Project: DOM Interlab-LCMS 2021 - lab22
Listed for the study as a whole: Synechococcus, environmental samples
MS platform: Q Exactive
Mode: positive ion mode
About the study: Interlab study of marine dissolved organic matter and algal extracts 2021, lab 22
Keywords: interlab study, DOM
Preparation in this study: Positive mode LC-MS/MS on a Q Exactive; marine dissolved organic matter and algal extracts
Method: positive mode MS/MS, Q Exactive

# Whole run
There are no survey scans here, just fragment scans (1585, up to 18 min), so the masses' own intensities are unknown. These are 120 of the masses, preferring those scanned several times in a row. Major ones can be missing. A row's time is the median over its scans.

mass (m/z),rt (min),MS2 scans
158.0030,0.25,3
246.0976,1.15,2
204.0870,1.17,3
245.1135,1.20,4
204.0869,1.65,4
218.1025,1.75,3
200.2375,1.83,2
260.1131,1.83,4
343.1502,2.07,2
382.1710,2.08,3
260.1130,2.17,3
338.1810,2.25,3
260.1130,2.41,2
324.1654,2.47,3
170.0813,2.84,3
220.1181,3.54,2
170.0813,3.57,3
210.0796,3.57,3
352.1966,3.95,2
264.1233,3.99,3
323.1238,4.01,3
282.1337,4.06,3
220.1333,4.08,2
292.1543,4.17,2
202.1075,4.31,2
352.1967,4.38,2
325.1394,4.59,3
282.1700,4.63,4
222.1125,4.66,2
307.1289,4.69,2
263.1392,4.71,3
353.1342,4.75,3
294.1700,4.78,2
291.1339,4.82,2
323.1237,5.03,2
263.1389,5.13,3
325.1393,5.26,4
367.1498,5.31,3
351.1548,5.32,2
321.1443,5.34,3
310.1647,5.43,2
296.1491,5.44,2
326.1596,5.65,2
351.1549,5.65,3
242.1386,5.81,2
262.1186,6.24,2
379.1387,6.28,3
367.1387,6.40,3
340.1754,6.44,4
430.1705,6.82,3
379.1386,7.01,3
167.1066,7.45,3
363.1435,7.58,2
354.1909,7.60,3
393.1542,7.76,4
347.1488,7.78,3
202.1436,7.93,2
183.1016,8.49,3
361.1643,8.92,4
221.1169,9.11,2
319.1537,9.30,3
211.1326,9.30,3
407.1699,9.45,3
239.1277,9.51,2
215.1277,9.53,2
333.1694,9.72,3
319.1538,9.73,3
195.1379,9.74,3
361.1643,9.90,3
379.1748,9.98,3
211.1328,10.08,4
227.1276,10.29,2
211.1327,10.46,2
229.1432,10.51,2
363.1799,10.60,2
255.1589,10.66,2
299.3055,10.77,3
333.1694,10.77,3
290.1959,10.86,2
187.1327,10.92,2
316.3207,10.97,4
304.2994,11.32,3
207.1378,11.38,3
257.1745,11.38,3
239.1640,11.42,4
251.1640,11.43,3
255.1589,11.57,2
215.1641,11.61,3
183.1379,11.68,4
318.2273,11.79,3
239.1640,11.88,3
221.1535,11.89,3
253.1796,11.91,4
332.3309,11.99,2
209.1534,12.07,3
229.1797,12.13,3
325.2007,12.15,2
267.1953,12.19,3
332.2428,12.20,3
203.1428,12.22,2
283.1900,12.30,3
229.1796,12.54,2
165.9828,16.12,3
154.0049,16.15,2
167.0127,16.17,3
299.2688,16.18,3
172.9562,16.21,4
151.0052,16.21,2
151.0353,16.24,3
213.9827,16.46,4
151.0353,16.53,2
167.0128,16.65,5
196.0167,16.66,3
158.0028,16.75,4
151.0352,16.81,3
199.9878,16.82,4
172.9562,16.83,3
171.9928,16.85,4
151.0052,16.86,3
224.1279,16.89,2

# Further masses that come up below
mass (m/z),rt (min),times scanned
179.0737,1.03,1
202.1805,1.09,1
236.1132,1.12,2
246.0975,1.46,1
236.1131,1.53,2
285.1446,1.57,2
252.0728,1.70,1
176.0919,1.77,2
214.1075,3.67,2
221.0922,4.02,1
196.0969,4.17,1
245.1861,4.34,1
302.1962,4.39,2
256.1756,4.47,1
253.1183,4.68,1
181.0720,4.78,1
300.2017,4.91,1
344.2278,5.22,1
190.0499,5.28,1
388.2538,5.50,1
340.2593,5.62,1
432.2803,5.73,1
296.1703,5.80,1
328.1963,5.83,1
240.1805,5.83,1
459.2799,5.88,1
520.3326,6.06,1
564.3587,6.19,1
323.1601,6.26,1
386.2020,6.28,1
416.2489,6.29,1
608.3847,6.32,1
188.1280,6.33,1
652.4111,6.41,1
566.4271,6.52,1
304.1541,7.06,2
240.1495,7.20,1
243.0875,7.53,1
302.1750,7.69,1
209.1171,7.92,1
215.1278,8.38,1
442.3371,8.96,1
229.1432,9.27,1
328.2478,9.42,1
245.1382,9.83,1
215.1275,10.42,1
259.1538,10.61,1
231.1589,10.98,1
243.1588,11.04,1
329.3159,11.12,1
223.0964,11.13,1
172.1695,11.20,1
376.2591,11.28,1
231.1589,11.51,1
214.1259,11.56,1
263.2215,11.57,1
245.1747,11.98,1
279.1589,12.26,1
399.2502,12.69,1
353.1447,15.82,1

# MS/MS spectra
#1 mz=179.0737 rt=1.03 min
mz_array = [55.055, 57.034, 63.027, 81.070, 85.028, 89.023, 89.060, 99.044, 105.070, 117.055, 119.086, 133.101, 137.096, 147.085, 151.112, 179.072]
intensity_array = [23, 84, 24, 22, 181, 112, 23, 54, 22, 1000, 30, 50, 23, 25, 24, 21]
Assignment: [M+H]+ of C7H14O3S; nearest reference C[S+](C)CCC(O)CC(=O)[O-], or a close isomer. (Organic acids and derivatives > Hydroxy acids and derivatives).
Peaks: 179.072: C7H15O3S+ (precursor); 117.055: C5H9O3+ loss of C2H6S; 99.044: C5H7O2+; 89.023: C3H5O3+ loss of C4H10S; 63.027: C2H7S+ loss of C5H8O3; 57.034: C3H5O+ loss of C4H10O2S; 55.055: C4H7+ loss of C3H8O3S

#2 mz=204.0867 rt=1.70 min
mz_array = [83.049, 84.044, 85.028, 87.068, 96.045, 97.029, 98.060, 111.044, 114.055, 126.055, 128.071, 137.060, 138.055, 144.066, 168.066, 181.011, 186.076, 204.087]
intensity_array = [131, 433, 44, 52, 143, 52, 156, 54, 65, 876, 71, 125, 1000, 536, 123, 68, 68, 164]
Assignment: N-acetylglucosamine, C8H15NO6, [M+H-H2O]+, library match (level 2). SMILES CC(=O)NC1C(O)OC(CO)C(O)C1O Alternative with the same formula: N-Acetyl-D-Mannosamine (CC(=O)NC(C=O)C(O)C(O)C(O)CO). Compound class: Organic oxygen compounds / Organooxygen compounds.
Peaks: 204.087: C8H14NO5+ (precursor); 186.076: C8H12NO4+ loss of H2O; 168.066: C8H10NO3+ loss of 2 H2O; 144.066: C6H10NO3+ loss of C2H4O2; 138.055: C7H8NO2+; 126.055: C6H8NO2+ loss of C2H6O3; 98.060: C5H8NO+ loss of C3H6O4; 97.029: C5H5O2+ loss of C3H9NO3; 96.045: C5H6NO+ loss of C3H8O4; 84.044: C4H6NO+ loss of C4H8O4

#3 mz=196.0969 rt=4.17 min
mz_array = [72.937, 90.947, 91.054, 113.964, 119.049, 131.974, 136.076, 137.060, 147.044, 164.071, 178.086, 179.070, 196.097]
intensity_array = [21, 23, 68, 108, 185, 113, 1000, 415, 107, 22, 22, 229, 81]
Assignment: Putatively Tyrosine methyl ester (C10H13NO3, [M+H]+): COC(=O)C(N)Cc1ccc(O)cc1. Compound class: Carboxylic acids and derivatives.
Peaks: 196.097: C10H14NO3+ (precursor); 179.070: C10H11O3+ loss of NH3; 147.044: C9H7O2+; 137.060: C8H9O2+ loss of C2H5NO; 136.076: C8H10NO+ tyrosine immonium; 119.049: C8H7O+ loss of C2H7NO2; 91.054: C7H7+ benzyl/tropylium

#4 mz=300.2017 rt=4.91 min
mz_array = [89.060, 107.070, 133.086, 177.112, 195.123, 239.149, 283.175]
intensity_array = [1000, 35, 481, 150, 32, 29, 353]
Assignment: [M+NH4]+ of C12H26O7: Hexaethylene glycol, OCCOCCOCCOCCOCCOCCO. Class: Organooxygen compounds.
Chance of each structure for C12H26O7 [M+NH4]+: Hexaethylene glycol, OCCOCCOCCOCCOCCOCCO (0.95); something else (0.05)
Peaks: 283.175: C12H27O7+ loss of NH3; 133.086: C6H13O3+; 89.060: C4H9O2+

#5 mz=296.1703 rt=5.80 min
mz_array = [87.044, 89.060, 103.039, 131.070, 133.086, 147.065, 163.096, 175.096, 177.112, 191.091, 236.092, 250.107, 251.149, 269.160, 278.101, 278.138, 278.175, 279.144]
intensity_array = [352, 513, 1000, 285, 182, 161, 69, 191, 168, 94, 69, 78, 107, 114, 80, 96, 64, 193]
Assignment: Tentatively 1,4,7,10,13,16-hexaoxacyclooctadecan-2-one, O=C1COCCOCCOCCOCCOCCO1 (C12H22O7, [M+NH4]+).
Chance of each structure for C12H22O7 [M+NH4]+: 1,4,7,10,13,16-hexaoxacyclooctadecan-2-one, O=C1COCCOCCOCCOCCOCCO1 (0.65); something else (0.35)
Peaks: 279.144: C12H23O7+ loss of NH3; 269.160: C11H25O7+ loss of HCN; 251.149: C11H23O6+ loss of CH3NO; 191.091: C8H15O5+ loss of C4H11NO2; 177.112: C8H17O4+ loss of C4H9NO3; 175.096: C8H15O4+ loss of C4H11NO3; 163.096: C7H15O4+ loss of C5H11NO3; 147.065: C6H11O4+ loss of C6H15NO3; 133.086: C6H13O3+ loss of C6H13NO4; 131.070: C6H11O3+ loss of C6H15NO4; 103.039: C4H7O3+ loss of C8H19NO4; 89.060: C4H9O2+; 87.044: C4H7O2+

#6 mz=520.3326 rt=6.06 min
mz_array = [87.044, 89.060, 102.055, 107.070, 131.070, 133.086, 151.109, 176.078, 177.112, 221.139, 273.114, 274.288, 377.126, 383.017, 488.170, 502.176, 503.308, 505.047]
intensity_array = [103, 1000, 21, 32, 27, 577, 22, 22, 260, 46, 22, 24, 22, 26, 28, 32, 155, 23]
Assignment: Formula C22H46O12, ion [M+NH4]+. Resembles undecaethylene glycol (OCCOCCOCCOCCOCCOCCOCCOCCOCCOCCOCCO) but not peak for peak; possibly an isomer. (Organic oxygen compounds > Organooxygen compounds).
Peaks: 503.308: C22H47O12+ loss of NH3; 221.139: C10H21O5+; 177.112: C8H17O4+; 133.086: C6H13O3+; 131.070: C6H11O3+; 89.060: C4H9O2+; 87.044: C4H7O2+

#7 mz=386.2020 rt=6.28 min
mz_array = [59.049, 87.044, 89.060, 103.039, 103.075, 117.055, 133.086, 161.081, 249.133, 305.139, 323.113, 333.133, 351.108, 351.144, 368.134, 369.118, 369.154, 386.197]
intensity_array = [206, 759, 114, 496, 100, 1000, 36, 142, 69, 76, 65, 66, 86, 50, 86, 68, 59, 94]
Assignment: Tentatively COC(=O)COCCOCCOCCOCCOCCOCC(=O)O or a related isomer (C15H28O10, [M+NH4]+). Class: Carboxylic acids and derivatives.
Chance of each structure for C15H28O10 [M+NH4]+: COC(=O)COCCOCCOCCOCCOCCOCC(=O)O (0.27); something else (0.73)
Peaks: 249.133: C11H21O6+ loss of C4H11NO4; 161.081: C7H13O4+; 117.055: C5H9O3+; 103.075: C5H11O2+; 103.039: C4H7O3+; 89.060: C4H9O2+; 87.044: C4H7O2+; 59.049: C3H7O+

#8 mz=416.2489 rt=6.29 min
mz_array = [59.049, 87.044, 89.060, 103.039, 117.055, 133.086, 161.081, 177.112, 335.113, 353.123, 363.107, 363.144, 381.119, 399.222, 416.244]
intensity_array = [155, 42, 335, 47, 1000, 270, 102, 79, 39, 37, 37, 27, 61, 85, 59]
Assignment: Tentatively COC(=O)COCCOCCOCCOCCOCCOCCOCCO or a related isomer (C17H34O10, [M+NH4]+). Class: Carboxylic acids and derivatives.
Chance of each structure for C17H34O10 [M+NH4]+: COC(=O)COCCOCCOCCOCCOCCOCCOCCO (0.38); something else (0.62)
Peaks: 416.244: C17H38NO10+ (precursor); 399.222: C17H35O10+ loss of NH3; 177.112: C8H17O4+; 161.081: C7H13O4+; 133.086: C6H13O3+; 117.055: C5H9O3+; 103.039: C4H7O3+; 89.060: C4H9O2+; 87.044: C4H7O2+; 59.049: C3H7O+

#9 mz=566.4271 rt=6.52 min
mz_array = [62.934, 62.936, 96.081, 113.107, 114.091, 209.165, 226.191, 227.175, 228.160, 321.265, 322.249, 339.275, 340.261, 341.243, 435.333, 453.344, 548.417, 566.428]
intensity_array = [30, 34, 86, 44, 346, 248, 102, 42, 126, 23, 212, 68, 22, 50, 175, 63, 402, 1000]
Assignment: Tentatively O=C1CCCCCNC(=O)CCCCCNC(=O)CCCCCNC(=O)CCCCCNC(=O)CCCCCN1 (C30H55N5O5, [M+H]+).
Chance of each structure for C30H55N5O5 [M+H]+: O=C1CCCCCNC(=O)CCCCCNC(=O)CCCCCNC(=O)CCCCCNC(=O)CCCCCN1 (0.58); something else (0.42)
Peaks: 566.428: C30H56N5O5+ (precursor); 548.417: C30H54N5O4+ loss of H2O; 453.344: C24H45N4O4+ loss of C6H11NO; 435.333: C24H43N4O3+ loss of C6H13NO2; 341.243: C18H33N2O4+; 339.275: C18H35N4O2+; 322.249: C18H32N3O2+; 321.265: C18H33N4O+; 228.160: C12H22NO3+; 227.175: C12H23N2O2+; 226.191: C12H24N3O+; 209.165: C12H21N2O+; 114.091: C6H12NO+; 113.107: C6H13N2+; 96.081: C6H10N+

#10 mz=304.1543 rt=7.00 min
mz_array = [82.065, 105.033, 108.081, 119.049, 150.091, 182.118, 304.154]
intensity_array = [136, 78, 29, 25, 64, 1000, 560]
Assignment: C17H21NO4, seen as [M+H]+. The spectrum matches Cocaine, C(=O)(OC1CC2CCC(C1C(=O)OC)N2C)c1ccccc1 (MSI level 2). (Benzene and substituted derivatives).
Peaks: 304.154: C17H22NO4+ (precursor); 182.118: C10H16NO2+ loss of C7H6O2; 150.091: C9H12NO+ loss of C8H10O3; 119.049: C8H7O+ loss of C9H15NO3; 108.081: C7H10N+ loss of C10H12O4; 105.033: C7H5O+ benzoyl; 82.065: C5H8N+

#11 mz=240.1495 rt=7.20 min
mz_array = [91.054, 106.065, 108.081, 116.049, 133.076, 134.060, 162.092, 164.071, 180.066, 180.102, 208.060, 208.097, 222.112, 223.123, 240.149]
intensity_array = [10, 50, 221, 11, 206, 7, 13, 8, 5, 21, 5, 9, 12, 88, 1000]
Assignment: Neutral formula C15H17N3 ([M+H]+); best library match Ditolylguanidine, SMILES Cc1ccccc1NC(=N)Nc1ccccc1C. Class: Benzenoids / Benzene and substituted derivatives.
Peaks: 240.149: C15H18N3+ (precursor); 223.123: C15H15N2+ loss of NH3; 133.076: C8H9N2+ loss of C7H9N; 116.049: C8H6N+ loss of C7H12N2; 108.081: C7H10N+ loss of C8H8N2; 106.065: C7H8N+ loss of C8H10N2; 91.054: C7H7+ loss of C8H11N3

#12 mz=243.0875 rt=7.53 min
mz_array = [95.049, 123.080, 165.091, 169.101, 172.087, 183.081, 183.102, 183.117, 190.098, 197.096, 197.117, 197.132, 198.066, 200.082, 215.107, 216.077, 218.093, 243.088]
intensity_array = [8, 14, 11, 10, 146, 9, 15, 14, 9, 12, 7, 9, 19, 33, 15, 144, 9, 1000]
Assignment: Tentatively lumichrome, Cc1cc2nc3[nH]c(=O)[nH]c(=O)c3nc2cc1C (C12H10N4O2, [M+H]+). Class: Pteridines and derivatives.
Chance of each structure for C12H10N4O2 [M+H]+: lumichrome, Cc1cc2nc3[nH]c(=O)[nH]c(=O)c3nc2cc1C (0.65); 8,9-dimethyl-1H-pyrimido[5,4-c]cinnoline-2,4-dione, Cc1cc2nnc3c(=O)[nH]c(=O)[nH]c3c2cc1C (0.07); something else (0.28)
Peaks: 243.088: C12H11N4O2+ (precursor); 216.077: C11H10N3O2+ loss of HCN; 200.082: C11H10N3O+ loss of HNCO; 198.066: C11H8N3O+ loss of CH3NO; 172.087: C10H10N3+ loss of C2HNO2; 95.049: C6H7O+ loss of C6H4N4O

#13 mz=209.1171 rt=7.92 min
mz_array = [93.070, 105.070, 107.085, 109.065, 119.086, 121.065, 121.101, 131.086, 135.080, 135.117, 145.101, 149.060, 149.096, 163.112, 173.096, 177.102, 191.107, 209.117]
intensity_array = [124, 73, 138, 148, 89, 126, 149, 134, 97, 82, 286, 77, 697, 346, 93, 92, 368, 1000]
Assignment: Tentatively 12-hydroxyjasmonic acid, O=C(O)CC1CCC(=O)C1CC=CCCO or a related isomer (C12H18O4, [M+H-H2O]+).
Chance of each structure for C12H18O4 [M+H-H2O]+: 12-hydroxyjasmonic acid, O=C(O)CC1CCC(=O)C1CC=CCCO (0.22); 4'-hydroxyjasmonic acid, CC(O)C=CCC1C(=O)CCC1CC(=O)O (0.06); something else (0.72)
Peaks: 209.117: C12H17O3+ (precursor); 191.107: C12H15O2+ loss of H2O; 173.096: C12H13O+ loss of 2 H2O; 163.112: C11H15O+ loss of CH2O2; 149.096: C10H13O+ loss of C2H4O2; 149.060: C9H9O2+ loss of C3H8O; 145.101: C11H13+ loss of CH2O2 + H2O; 135.117: C10H15+ loss of C2H2O3; 135.080: C9H11O+ loss of C3H6O2; 131.086: C10H11+ loss of C2H6O3; 121.101: C9H13+ loss of C3H4O3; 121.065: C8H9O+ loss of C4H8O2; 119.086: C9H11+ loss of C3H6O3; 109.065: C7H9O+ loss of C5H8O2; 107.085: C8H11+ loss of C4H6O3; 105.070: C8H9+ loss of C4H8O3; 93.070: C7H9+ loss of C5H8O3

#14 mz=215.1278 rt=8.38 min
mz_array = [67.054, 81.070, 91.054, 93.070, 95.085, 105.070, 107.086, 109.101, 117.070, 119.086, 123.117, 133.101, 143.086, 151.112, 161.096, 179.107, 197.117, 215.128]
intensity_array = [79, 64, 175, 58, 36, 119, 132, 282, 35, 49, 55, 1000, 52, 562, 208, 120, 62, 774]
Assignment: Tentatively the lipid FA 11:2;O2 (C11H18O4, [M+H]+).
Peaks: 215.128: C11H19O4+ (precursor); 197.117: C11H17O3+ loss of H2O; 179.107: C11H15O2+ loss of 2 H2O; 161.096: C11H13O+ loss of 3 H2O; 151.112: C10H15O+ loss of CH2O2 + H2O; 143.086: C11H11+; 133.101: C10H13+; 123.117: C9H15+ loss of C2H4O4; 119.086: C9H11+; 109.101: C8H13+ loss of C3H6O4; 107.086: C8H11+ loss of C3H8O4; 105.070: C8H9+; 93.070: C7H9+ loss of C4H10O4; 91.054: C7H7+; 81.070: C6H9+ loss of C5H10O4; 67.054: C5H7+ loss of C6H12O4

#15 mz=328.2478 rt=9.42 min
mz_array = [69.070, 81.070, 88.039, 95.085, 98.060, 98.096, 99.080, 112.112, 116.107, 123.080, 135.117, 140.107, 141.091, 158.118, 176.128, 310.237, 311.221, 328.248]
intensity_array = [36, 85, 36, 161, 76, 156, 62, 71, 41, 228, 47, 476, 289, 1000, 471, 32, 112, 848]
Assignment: Level 3: C18H33NO4 | [M+H]+ | C1CCCCC(C)OC(=O)CC(O)C(CC(C)C)NC(=O)CC1 or isomer.
Peaks: 328.248: C18H34NO4+ (precursor); 310.237: C18H32NO3+ loss of H2O; 176.128: C8H18NO3+ loss of C10H16O; 158.118: C8H16NO2+ loss of C10H18O2; 140.107: C8H14NO+ loss of C10H20O3; 135.117: C10H15+ loss of C8H19NO4; 123.080: C8H11O+; 116.107: C6H14NO+; 112.112: C7H14N+

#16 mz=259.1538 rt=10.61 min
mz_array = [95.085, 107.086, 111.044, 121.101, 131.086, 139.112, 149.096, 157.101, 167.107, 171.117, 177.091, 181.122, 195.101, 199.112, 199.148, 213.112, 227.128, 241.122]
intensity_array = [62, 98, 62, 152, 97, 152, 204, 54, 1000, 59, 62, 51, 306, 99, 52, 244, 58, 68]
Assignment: Tentatively dimethyl 4-oxoundecanedioate, COC(=O)CCCCCCC(=O)CCC(=O)OC or a related isomer (C13H22O5, [M+H]+).
Chance of each structure for C13H22O5 [M+H]+: dimethyl 4-oxoundecanedioate, COC(=O)CCCCCCC(=O)CCC(=O)OC (0.14); something else (0.86)
Peaks: 227.128: C12H19O4+ loss of CH4O; 213.112: C11H17O4+ loss of C2H6O; 195.101: C11H15O3+; 181.122: C11H17O2+ loss of C2H6O3; 177.091: C11H13O2+; 167.107: C10H15O2+ loss of C3H8O3; 157.101: C12H13+; 149.096: C10H13O+; 139.112: C9H15O+ loss of C4H8O4; 131.086: C10H11+; 121.101: C9H13+ loss of C4H10O5; 111.044: C6H7O2+ loss of C7H16O3; 107.086: C8H11+ loss of C5H12O5; 95.085: C7H11+ loss of C6H12O5

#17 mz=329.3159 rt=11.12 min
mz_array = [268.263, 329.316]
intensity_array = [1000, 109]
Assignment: Likely N,N-dimethyl-3-(tetradecanoylamino)propan-1-amine oxide, CCCCCCCCCCCCCC(=O)NCCC[N+](C)(C)[O-] or a close isomer (C19H40N2O2, [M+H]+). Class: Fatty Acyls.
Peaks: 329.316: C19H41N2O2+ (precursor); 268.263: C17H34NO+ loss of C2H7NO

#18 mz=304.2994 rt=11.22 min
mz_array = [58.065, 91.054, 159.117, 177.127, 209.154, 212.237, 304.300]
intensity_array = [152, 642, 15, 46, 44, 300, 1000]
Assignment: Benzododecinium, CCCCCCCCCCCC[N+](C)(C)Cc1ccccc1 or a close isomer (C21H38N, [M]+). Class: Benzene and substituted derivatives.
Peaks: 304.300: C21H38N+ (precursor); 212.237: C14H30N+ loss of C7H8; 91.054: C7H7+; 58.065: C3H8N+

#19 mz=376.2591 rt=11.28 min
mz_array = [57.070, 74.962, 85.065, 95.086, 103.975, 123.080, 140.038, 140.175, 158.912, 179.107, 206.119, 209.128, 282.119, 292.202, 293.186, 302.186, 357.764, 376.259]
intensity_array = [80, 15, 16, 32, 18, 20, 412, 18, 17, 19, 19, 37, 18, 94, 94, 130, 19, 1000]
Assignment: Tentatively CC(C)(C)C(=O)Nc1cc(NC(=O)C(C)(C)C)cc(NC(=O)C(C)(C)C)c1 or a related isomer (C21H33N3O3, [M+H]+). Class: Benzene and substituted derivatives.
Chance of each structure for C21H33N3O3 [M+H]+: CC(C)(C)C(=O)Nc1cc(NC(=O)C(C)(C)C)cc(NC(=O)C(C)(C)C)c1 (0.41); N-[3,5-bis(2-methylbutanoylamino)phenyl]-2-methylbutanamide, CCC(C)C(=O)Nc1cc(NC(=O)C(C)CC)cc(NC(=O)C(C)CC)c1 (0.04); something else (0.55)
Peaks: 376.259: C21H34N3O3+ (precursor); 302.186: C17H24N3O2+ loss of C4H10O; 293.186: C16H25N2O3+ loss of C5H9N; 292.202: C16H26N3O2+ loss of C5H8O; 209.128: C11H17N2O2+ loss of C10H17NO; 179.107: C11H15O2+ loss of C10H19N3O; 123.080: C8H11O+; 95.086: C7H11+; 57.070: C4H9+

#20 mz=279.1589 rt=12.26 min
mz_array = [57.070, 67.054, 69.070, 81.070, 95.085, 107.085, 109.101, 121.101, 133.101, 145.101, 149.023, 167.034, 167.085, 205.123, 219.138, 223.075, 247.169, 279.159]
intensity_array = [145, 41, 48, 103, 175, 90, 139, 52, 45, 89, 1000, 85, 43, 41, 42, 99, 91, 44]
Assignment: Tentatively Dibutyl phthalate, CCCCOC(=O)c1ccccc1C(=O)OCCCC or a related isomer (C16H22O4, [M+H]+). Class: Benzene and substituted derivatives.
Peaks: 279.159: C16H23O4+ (precursor); 219.138: C14H19O2+ loss of C2H4O2; 205.123: C13H17O2+ loss of C3H6O2; 167.085: C13H11+; 167.034: C8H7O4+ loss of C8H16; 149.023: C8H5O3+ loss of C8H18O; 145.101: C11H13+ loss of C5H10O4; 133.101: C10H13+ loss of C6H10O4; 121.101: C9H13+ loss of C7H10O4; 109.101: C8H13+ loss of C8H10O4; 107.085: C8H11+ loss of C8H12O4; 95.085: C7H11+ loss of C9H12O4; 81.070: C6H9+ loss of C10H14O4; 69.070: C5H9+; 67.054: C5H7+; 57.070: C4H9+

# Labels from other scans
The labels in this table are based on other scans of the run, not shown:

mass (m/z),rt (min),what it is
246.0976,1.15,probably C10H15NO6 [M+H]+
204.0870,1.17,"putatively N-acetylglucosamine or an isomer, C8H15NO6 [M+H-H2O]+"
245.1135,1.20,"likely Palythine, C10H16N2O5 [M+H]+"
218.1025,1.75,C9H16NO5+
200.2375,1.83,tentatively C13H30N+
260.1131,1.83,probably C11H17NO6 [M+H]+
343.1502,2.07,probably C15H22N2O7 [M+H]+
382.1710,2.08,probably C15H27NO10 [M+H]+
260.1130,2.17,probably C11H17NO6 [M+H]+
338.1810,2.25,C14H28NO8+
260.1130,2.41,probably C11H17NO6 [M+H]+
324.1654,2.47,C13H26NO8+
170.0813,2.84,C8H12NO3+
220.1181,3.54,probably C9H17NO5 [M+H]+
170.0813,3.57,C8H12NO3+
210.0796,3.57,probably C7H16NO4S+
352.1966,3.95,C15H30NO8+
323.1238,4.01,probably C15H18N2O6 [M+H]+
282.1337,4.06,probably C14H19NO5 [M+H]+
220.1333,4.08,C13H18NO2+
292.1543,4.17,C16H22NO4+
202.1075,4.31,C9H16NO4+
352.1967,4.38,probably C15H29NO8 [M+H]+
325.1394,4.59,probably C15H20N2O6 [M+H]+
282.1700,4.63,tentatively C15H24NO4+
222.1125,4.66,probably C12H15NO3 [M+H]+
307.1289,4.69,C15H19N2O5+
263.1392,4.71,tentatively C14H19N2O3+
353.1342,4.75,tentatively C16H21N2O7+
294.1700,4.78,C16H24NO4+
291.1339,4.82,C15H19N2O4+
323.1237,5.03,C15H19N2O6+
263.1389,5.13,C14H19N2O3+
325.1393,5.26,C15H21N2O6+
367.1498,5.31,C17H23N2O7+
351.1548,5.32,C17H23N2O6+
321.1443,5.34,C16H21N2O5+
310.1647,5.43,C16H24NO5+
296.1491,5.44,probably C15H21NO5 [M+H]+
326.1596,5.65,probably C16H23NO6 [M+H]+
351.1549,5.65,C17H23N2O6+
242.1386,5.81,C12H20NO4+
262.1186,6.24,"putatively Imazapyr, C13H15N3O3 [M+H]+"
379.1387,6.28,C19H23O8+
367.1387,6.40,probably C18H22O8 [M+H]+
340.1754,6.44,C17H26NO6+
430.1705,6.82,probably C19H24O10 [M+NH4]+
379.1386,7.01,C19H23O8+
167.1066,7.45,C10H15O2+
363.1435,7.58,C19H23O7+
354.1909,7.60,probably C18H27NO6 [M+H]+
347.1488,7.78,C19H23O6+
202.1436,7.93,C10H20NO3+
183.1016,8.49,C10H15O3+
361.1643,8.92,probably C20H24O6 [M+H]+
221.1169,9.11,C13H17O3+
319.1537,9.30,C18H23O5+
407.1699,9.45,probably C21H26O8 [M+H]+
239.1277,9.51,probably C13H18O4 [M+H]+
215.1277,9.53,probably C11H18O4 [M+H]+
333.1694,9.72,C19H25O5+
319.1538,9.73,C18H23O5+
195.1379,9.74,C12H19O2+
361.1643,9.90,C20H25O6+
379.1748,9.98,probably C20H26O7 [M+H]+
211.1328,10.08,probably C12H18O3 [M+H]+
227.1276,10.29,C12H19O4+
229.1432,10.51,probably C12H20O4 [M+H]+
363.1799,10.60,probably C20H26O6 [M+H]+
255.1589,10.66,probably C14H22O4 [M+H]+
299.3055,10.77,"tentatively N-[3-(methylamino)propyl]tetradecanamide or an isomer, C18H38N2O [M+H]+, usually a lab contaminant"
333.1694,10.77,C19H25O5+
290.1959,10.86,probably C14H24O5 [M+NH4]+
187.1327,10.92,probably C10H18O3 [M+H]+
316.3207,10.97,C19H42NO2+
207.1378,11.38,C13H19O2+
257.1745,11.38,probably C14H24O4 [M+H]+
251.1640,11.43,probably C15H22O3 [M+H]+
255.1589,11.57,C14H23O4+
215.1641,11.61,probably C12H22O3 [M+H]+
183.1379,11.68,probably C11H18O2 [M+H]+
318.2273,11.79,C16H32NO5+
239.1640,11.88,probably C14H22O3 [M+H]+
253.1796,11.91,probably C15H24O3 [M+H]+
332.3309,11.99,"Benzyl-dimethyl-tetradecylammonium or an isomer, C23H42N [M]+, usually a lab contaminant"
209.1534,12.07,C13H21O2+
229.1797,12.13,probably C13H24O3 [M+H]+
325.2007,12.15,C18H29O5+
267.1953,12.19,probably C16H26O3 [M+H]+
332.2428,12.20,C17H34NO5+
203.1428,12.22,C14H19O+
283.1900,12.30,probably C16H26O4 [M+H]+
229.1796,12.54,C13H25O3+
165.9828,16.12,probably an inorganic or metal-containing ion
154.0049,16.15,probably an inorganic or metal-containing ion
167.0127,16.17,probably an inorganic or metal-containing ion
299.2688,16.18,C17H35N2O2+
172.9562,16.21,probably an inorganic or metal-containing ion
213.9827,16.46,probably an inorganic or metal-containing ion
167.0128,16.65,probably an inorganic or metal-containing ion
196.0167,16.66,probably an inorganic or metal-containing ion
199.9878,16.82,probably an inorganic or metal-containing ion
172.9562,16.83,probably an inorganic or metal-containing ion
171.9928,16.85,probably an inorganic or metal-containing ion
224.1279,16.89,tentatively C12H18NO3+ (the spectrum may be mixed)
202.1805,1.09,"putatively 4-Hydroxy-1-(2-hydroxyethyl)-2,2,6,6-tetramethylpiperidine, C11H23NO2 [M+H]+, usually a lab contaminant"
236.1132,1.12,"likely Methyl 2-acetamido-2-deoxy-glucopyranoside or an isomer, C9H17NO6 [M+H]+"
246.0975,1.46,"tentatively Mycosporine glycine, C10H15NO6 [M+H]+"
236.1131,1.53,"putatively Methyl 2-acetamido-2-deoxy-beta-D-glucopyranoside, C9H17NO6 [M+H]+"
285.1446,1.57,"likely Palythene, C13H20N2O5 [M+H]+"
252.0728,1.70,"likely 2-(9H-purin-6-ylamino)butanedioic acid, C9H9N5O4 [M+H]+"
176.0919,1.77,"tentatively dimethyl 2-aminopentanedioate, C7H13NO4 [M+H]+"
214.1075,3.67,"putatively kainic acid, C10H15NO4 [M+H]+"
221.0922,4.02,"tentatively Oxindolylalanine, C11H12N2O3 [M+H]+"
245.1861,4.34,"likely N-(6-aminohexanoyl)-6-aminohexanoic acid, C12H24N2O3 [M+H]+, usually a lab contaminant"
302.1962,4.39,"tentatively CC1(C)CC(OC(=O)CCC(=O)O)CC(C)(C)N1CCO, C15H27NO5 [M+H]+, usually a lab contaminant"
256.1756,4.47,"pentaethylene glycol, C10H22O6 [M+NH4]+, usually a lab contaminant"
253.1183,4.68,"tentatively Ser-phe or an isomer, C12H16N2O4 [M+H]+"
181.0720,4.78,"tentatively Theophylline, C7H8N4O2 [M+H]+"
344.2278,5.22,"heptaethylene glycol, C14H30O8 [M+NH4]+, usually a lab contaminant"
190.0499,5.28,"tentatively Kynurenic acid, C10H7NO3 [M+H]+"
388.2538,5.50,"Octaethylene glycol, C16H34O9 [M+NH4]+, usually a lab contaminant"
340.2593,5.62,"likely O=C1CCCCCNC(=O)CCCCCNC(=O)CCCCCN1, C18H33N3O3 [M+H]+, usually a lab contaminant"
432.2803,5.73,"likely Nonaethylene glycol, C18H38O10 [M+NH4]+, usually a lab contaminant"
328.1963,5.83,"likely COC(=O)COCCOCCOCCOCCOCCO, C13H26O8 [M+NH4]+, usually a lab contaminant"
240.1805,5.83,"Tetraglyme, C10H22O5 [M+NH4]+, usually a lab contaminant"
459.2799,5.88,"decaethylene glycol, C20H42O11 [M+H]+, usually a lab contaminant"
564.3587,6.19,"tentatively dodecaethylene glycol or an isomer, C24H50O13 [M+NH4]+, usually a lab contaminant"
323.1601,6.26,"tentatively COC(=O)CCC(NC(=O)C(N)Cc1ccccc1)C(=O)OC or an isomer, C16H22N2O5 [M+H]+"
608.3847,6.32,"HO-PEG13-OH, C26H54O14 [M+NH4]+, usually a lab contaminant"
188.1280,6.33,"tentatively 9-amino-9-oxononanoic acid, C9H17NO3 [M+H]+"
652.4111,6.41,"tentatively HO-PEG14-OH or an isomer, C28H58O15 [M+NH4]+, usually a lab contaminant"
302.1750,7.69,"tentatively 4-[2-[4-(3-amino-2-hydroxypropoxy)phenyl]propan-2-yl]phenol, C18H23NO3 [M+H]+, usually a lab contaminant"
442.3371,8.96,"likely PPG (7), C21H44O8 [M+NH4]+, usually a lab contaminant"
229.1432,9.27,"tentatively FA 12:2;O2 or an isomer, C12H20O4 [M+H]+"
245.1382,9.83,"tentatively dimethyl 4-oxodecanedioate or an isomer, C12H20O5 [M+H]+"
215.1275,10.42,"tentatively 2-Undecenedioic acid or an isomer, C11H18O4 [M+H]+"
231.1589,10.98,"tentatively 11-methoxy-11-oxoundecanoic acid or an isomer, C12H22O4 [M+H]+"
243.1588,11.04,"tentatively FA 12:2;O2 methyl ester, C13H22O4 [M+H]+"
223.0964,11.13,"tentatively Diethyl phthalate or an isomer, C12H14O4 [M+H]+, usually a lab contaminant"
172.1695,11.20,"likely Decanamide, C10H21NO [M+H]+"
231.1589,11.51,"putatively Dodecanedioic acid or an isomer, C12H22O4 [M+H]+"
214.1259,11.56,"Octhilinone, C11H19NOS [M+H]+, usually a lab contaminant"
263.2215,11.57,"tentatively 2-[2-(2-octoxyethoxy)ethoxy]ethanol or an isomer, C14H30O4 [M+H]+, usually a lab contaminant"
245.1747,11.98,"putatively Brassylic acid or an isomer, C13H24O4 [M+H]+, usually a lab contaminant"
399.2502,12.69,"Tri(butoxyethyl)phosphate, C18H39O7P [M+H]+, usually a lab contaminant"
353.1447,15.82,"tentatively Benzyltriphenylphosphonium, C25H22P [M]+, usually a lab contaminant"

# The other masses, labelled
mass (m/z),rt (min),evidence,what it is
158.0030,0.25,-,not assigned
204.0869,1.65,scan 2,"putatively N-acetylglucosamine or an isomer, C8H15NO6 [M+H-H2O]+"
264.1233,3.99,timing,probably [M+H-H2O]+ of the molecule that gives 282.1337 (C14H19NO5)
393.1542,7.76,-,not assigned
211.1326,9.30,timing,probably [M+H-H2O]+ of the molecule that gives 229.1432 (tentatively FA 12:2;O2 or an isomer)
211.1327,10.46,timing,probably [M+H-H2O]+ of the molecule that gives 229.1432 (C12H20O4)
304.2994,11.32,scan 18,"Benzododecinium or an isomer, C21H38N [M]+, usually a lab contaminant"
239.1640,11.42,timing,probably [M+H-H2O]+ of the molecule that gives 257.1745 (C14H24O4)
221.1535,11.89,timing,probably [M+H-H2O]+ of the molecule that gives 239.1640 (C14H22O3)
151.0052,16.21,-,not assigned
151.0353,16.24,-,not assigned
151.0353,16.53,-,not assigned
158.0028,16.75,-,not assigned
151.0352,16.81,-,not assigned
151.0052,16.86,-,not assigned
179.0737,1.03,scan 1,"tentatively C[S+](C)CCC(O)CC(=O)[O-] or an isomer, C7H14O3S [M+H]+"
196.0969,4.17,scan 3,"putatively Tyrosine methyl ester, C10H13NO3 [M+H]+"
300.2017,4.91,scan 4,"Hexaethylene glycol, C12H26O7 [M+NH4]+, usually a lab contaminant"
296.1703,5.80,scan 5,"tentatively 1,4,7,10,13,16-hexaoxacyclooctadecan-2-one, C12H22O7 [M+NH4]+, usually a lab contaminant"
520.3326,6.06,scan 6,"tentatively undecaethylene glycol or an isomer, C22H46O12 [M+NH4]+, usually a lab contaminant"
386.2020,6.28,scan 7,"tentatively COC(=O)COCCOCCOCCOCCOCCOCC(=O)O or an isomer, C15H28O10 [M+NH4]+, usually a lab contaminant"
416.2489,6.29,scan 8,"tentatively COC(=O)COCCOCCOCCOCCOCCOCCOCCO or an isomer, C17H34O10 [M+NH4]+, usually a lab contaminant"
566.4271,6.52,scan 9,"tentatively O=C1CCCCCNC(=O)CCCCCNC(=O)CCCCCNC(=O)CCCCCNC(=O)CCCCCN1, C30H55N5O5 [M+H]+, usually a lab contaminant"
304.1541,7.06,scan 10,"putatively Cocaine, C17H21NO4 [M+H]+"
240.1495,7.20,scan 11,"putatively Ditolylguanidine, C15H17N3 [M+H]+, usually a lab contaminant"
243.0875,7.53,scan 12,"tentatively lumichrome, C12H10N4O2 [M+H]+"
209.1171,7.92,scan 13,"tentatively 12-hydroxyjasmonic acid or an isomer, C12H18O4 [M+H-H2O]+"
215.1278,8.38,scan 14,"tentatively FA 11:2;O2, C11H18O4 [M+H]+"
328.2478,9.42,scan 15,"tentatively CC(C)CC1NC(=O)CCCCCCCC(C)OC(=O)CC1O or an isomer, C18H33NO4 [M+H]+"
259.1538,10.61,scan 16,"tentatively dimethyl 4-oxoundecanedioate or an isomer, C13H22O5 [M+H]+"
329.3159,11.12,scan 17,"likely N,N-dimethyl-3-(tetradecanoylamino)propan-1-amine oxide or an isomer, C19H40N2O2 [M+H]+, usually a lab contaminant"
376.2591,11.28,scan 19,"tentatively CC(C)(C)C(=O)Nc1cc(NC(=O)C(C)(C)C)cc(NC(=O)C(C)(C)C)c1 or an isomer, C21H33N3O3 [M+H]+, usually a lab contaminant"
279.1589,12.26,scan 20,"tentatively Dibutyl phthalate or an isomer, C16H22O4 [M+H]+, usually a lab contaminant"

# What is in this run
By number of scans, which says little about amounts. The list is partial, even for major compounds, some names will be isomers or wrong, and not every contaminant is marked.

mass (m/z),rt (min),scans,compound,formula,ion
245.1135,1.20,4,likely Palythine,C10H16N2O5,[M+H]+
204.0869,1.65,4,putatively N-acetylglucosamine or an isomer,C8H15NO6,[M+H-H2O]+
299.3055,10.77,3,"tentatively N-[3-(methylamino)propyl]tetradecanamide or an isomer, usually a lab contaminant",C18H38N2O,[M+H]+
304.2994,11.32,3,"Benzododecinium or an isomer, usually a lab contaminant",C21H38N,[M]+
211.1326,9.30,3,tentatively FA 12:2;O2 or an isomer,C12H20O4,probably [M+H-H2O]+
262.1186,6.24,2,putatively Imazapyr,C13H15N3O3,[M+H]+
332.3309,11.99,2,"Benzyl-dimethyl-tetradecylammonium or an isomer, usually a lab contaminant",C23H42N,[M]+
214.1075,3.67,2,putatively kainic acid,C10H15NO4,[M+H]+
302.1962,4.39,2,"tentatively CC1(C)CC(OC(=O)CCC(=O)O)CC(C)(C)N1CCO, usually a lab contaminant",C15H27NO5,[M+H]+
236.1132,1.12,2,likely Methyl 2-acetamido-2-deoxy-glucopyranoside or an isomer,C9H17NO6,[M+H]+
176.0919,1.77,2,tentatively dimethyl 2-aminopentanedioate,C7H13NO4,[M+H]+
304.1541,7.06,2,putatively Cocaine,C17H21NO4,[M+H]+
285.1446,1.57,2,likely Palythene,C13H20N2O5,[M+H]+
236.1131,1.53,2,putatively Methyl 2-acetamido-2-deoxy-beta-D-glucopyranoside,C9H17NO6,[M+H]+
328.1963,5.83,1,"likely COC(=O)COCCOCCOCCOCCOCCO, usually a lab contaminant",C13H26O8,[M+NH4]+
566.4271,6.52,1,"tentatively O=C1CCCCCNC(=O)CCCCCNC(=O)CCCCCNC(=O)CCCCCNC(=O)CCCCCN1, usually a lab contaminant",C30H55N5O5,[M+H]+
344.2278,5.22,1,"heptaethylene glycol, usually a lab contaminant",C14H30O8,[M+NH4]+
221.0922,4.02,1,tentatively Oxindolylalanine,C11H12N2O3,[M+H]+
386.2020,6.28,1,"tentatively COC(=O)COCCOCCOCCOCCOCCOCC(=O)O or an isomer, usually a lab contaminant",C15H28O10,[M+NH4]+
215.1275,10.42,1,tentatively 2-Undecenedioic acid or an isomer,C11H18O4,[M+H]+
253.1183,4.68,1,tentatively Ser-phe or an isomer,C12H16N2O4,[M+H]+
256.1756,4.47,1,"pentaethylene glycol, usually a lab contaminant",C10H22O6,[M+NH4]+
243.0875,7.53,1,tentatively lumichrome,C12H10N4O2,[M+H]+
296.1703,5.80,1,"tentatively 1,4,7,10,13,16-hexaoxacyclooctadecan-2-one, usually a lab contaminant",C12H22O7,[M+NH4]+
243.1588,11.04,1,tentatively FA 12:2;O2 methyl ester,C13H22O4,[M+H]+
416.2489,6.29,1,"tentatively COC(=O)COCCOCCOCCOCCOCCOCCOCCO or an isomer, usually a lab contaminant",C17H34O10,[M+NH4]+
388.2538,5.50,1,"Octaethylene glycol, usually a lab contaminant",C16H34O9,[M+NH4]+
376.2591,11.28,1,"tentatively CC(C)(C)C(=O)Nc1cc(NC(=O)C(C)(C)C)cc(NC(=O)C(C)(C)C)c1 or an isomer, usually a lab contaminant",C21H33N3O3,[M+H]+
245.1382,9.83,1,tentatively dimethyl 4-oxodecanedioate or an isomer,C12H20O5,[M+H]+
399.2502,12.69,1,"Tri(butoxyethyl)phosphate, usually a lab contaminant",C18H39O7P,[M+H]+
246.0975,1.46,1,tentatively Mycosporine glycine,C10H15NO6,[M+H]+
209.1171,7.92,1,tentatively 12-hydroxyjasmonic acid or an isomer,C12H18O4,[M+H-H2O]+
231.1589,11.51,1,putatively Dodecanedioic acid or an isomer,C12H22O4,[M+H]+
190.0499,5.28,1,tentatively Kynurenic acid,C10H7NO3,[M+H]+
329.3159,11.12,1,"likely N,N-dimethyl-3-(tetradecanoylamino)propan-1-amine oxide or an isomer, usually a lab contaminant",C19H40N2O2,[M+H]+
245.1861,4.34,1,"likely N-(6-aminohexanoyl)-6-aminohexanoic acid, usually a lab contaminant",C12H24N2O3,[M+H]+
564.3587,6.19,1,"tentatively dodecaethylene glycol or an isomer, usually a lab contaminant",C24H50O13,[M+NH4]+
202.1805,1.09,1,"putatively 4-Hydroxy-1-(2-hydroxyethyl)-2,2,6,6-tetramethylpiperidine, usually a lab contaminant",C11H23NO2,[M+H]+
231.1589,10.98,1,tentatively 11-methoxy-11-oxoundecanoic acid or an isomer,C12H22O4,[M+H]+
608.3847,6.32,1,"HO-PEG13-OH, usually a lab contaminant",C26H54O14,[M+NH4]+
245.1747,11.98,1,"putatively Brassylic acid or an isomer, usually a lab contaminant",C13H24O4,[M+H]+
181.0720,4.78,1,tentatively Theophylline,C7H8N4O2,[M+H]+
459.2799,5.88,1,"decaethylene glycol, usually a lab contaminant",C20H42O11,[M+H]+
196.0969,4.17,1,putatively Tyrosine methyl ester,C10H13NO3,[M+H]+
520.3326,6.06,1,"tentatively undecaethylene glycol or an isomer, usually a lab contaminant",C22H46O12,[M+NH4]+
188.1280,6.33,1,tentatively 9-amino-9-oxononanoic acid,C9H17NO3,[M+H]+
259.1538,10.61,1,tentatively dimethyl 4-oxoundecanedioate or an isomer,C13H22O5,[M+H]+
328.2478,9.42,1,tentatively CC(C)CC1NC(=O)CCCCCCCC(C)OC(=O)CC1O or an isomer,C18H33NO4,[M+H]+
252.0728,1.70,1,likely 2-(9H-purin-6-ylamino)butanedioic acid,C9H9N5O4,[M+H]+
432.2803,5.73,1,"likely Nonaethylene glycol, usually a lab contaminant",C18H38O10,[M+NH4]+
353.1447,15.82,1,"tentatively Benzyltriphenylphosphonium, usually a lab contaminant",C25H22P,[M]+
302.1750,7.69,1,"tentatively 4-[2-[4-(3-amino-2-hydroxypropoxy)phenyl]propan-2-yl]phenol, usually a lab contaminant",C18H23NO3,[M+H]+
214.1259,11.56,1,"Octhilinone, usually a lab contaminant",C11H19NOS,[M+H]+
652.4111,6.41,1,"tentatively HO-PEG14-OH or an isomer, usually a lab contaminant",C28H58O15,[M+NH4]+
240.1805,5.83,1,"Tetraglyme, usually a lab contaminant",C10H22O5,[M+NH4]+
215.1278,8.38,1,tentatively FA 11:2;O2,C11H18O4,[M+H]+
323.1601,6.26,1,tentatively COC(=O)CCC(NC(=O)C(N)Cc1ccccc1)C(=O)OC or an isomer,C16H22N2O5,[M+H]+
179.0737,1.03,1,tentatively C[S+](C)CCC(O)CC(=O)[O-] or an isomer,C7H14O3S,[M+H]+
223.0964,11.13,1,"tentatively Diethyl phthalate or an isomer, usually a lab contaminant",C12H14O4,[M+H]+
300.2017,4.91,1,"Hexaethylene glycol, usually a lab contaminant",C12H26O7,[M+NH4]+
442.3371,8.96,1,"likely PPG (7), usually a lab contaminant",C21H44O8,[M+NH4]+
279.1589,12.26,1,"tentatively Dibutyl phthalate or an isomer, usually a lab contaminant",C16H22O4,[M+H]+
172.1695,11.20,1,likely Decanamide,C10H21NO,[M+H]+
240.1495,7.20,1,"putatively Ditolylguanidine, usually a lab contaminant",C15H17N3,[M+H]+
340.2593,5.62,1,"likely O=C1CCCCCNC(=O)CCCCCNC(=O)CCCCCN1, usually a lab contaminant",C18H33N3O3,[M+H]+
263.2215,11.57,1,"tentatively 2-[2-(2-octoxyethoxy)ethoxy]ethanol or an isomer, usually a lab contaminant",C14H30O4,[M+H]+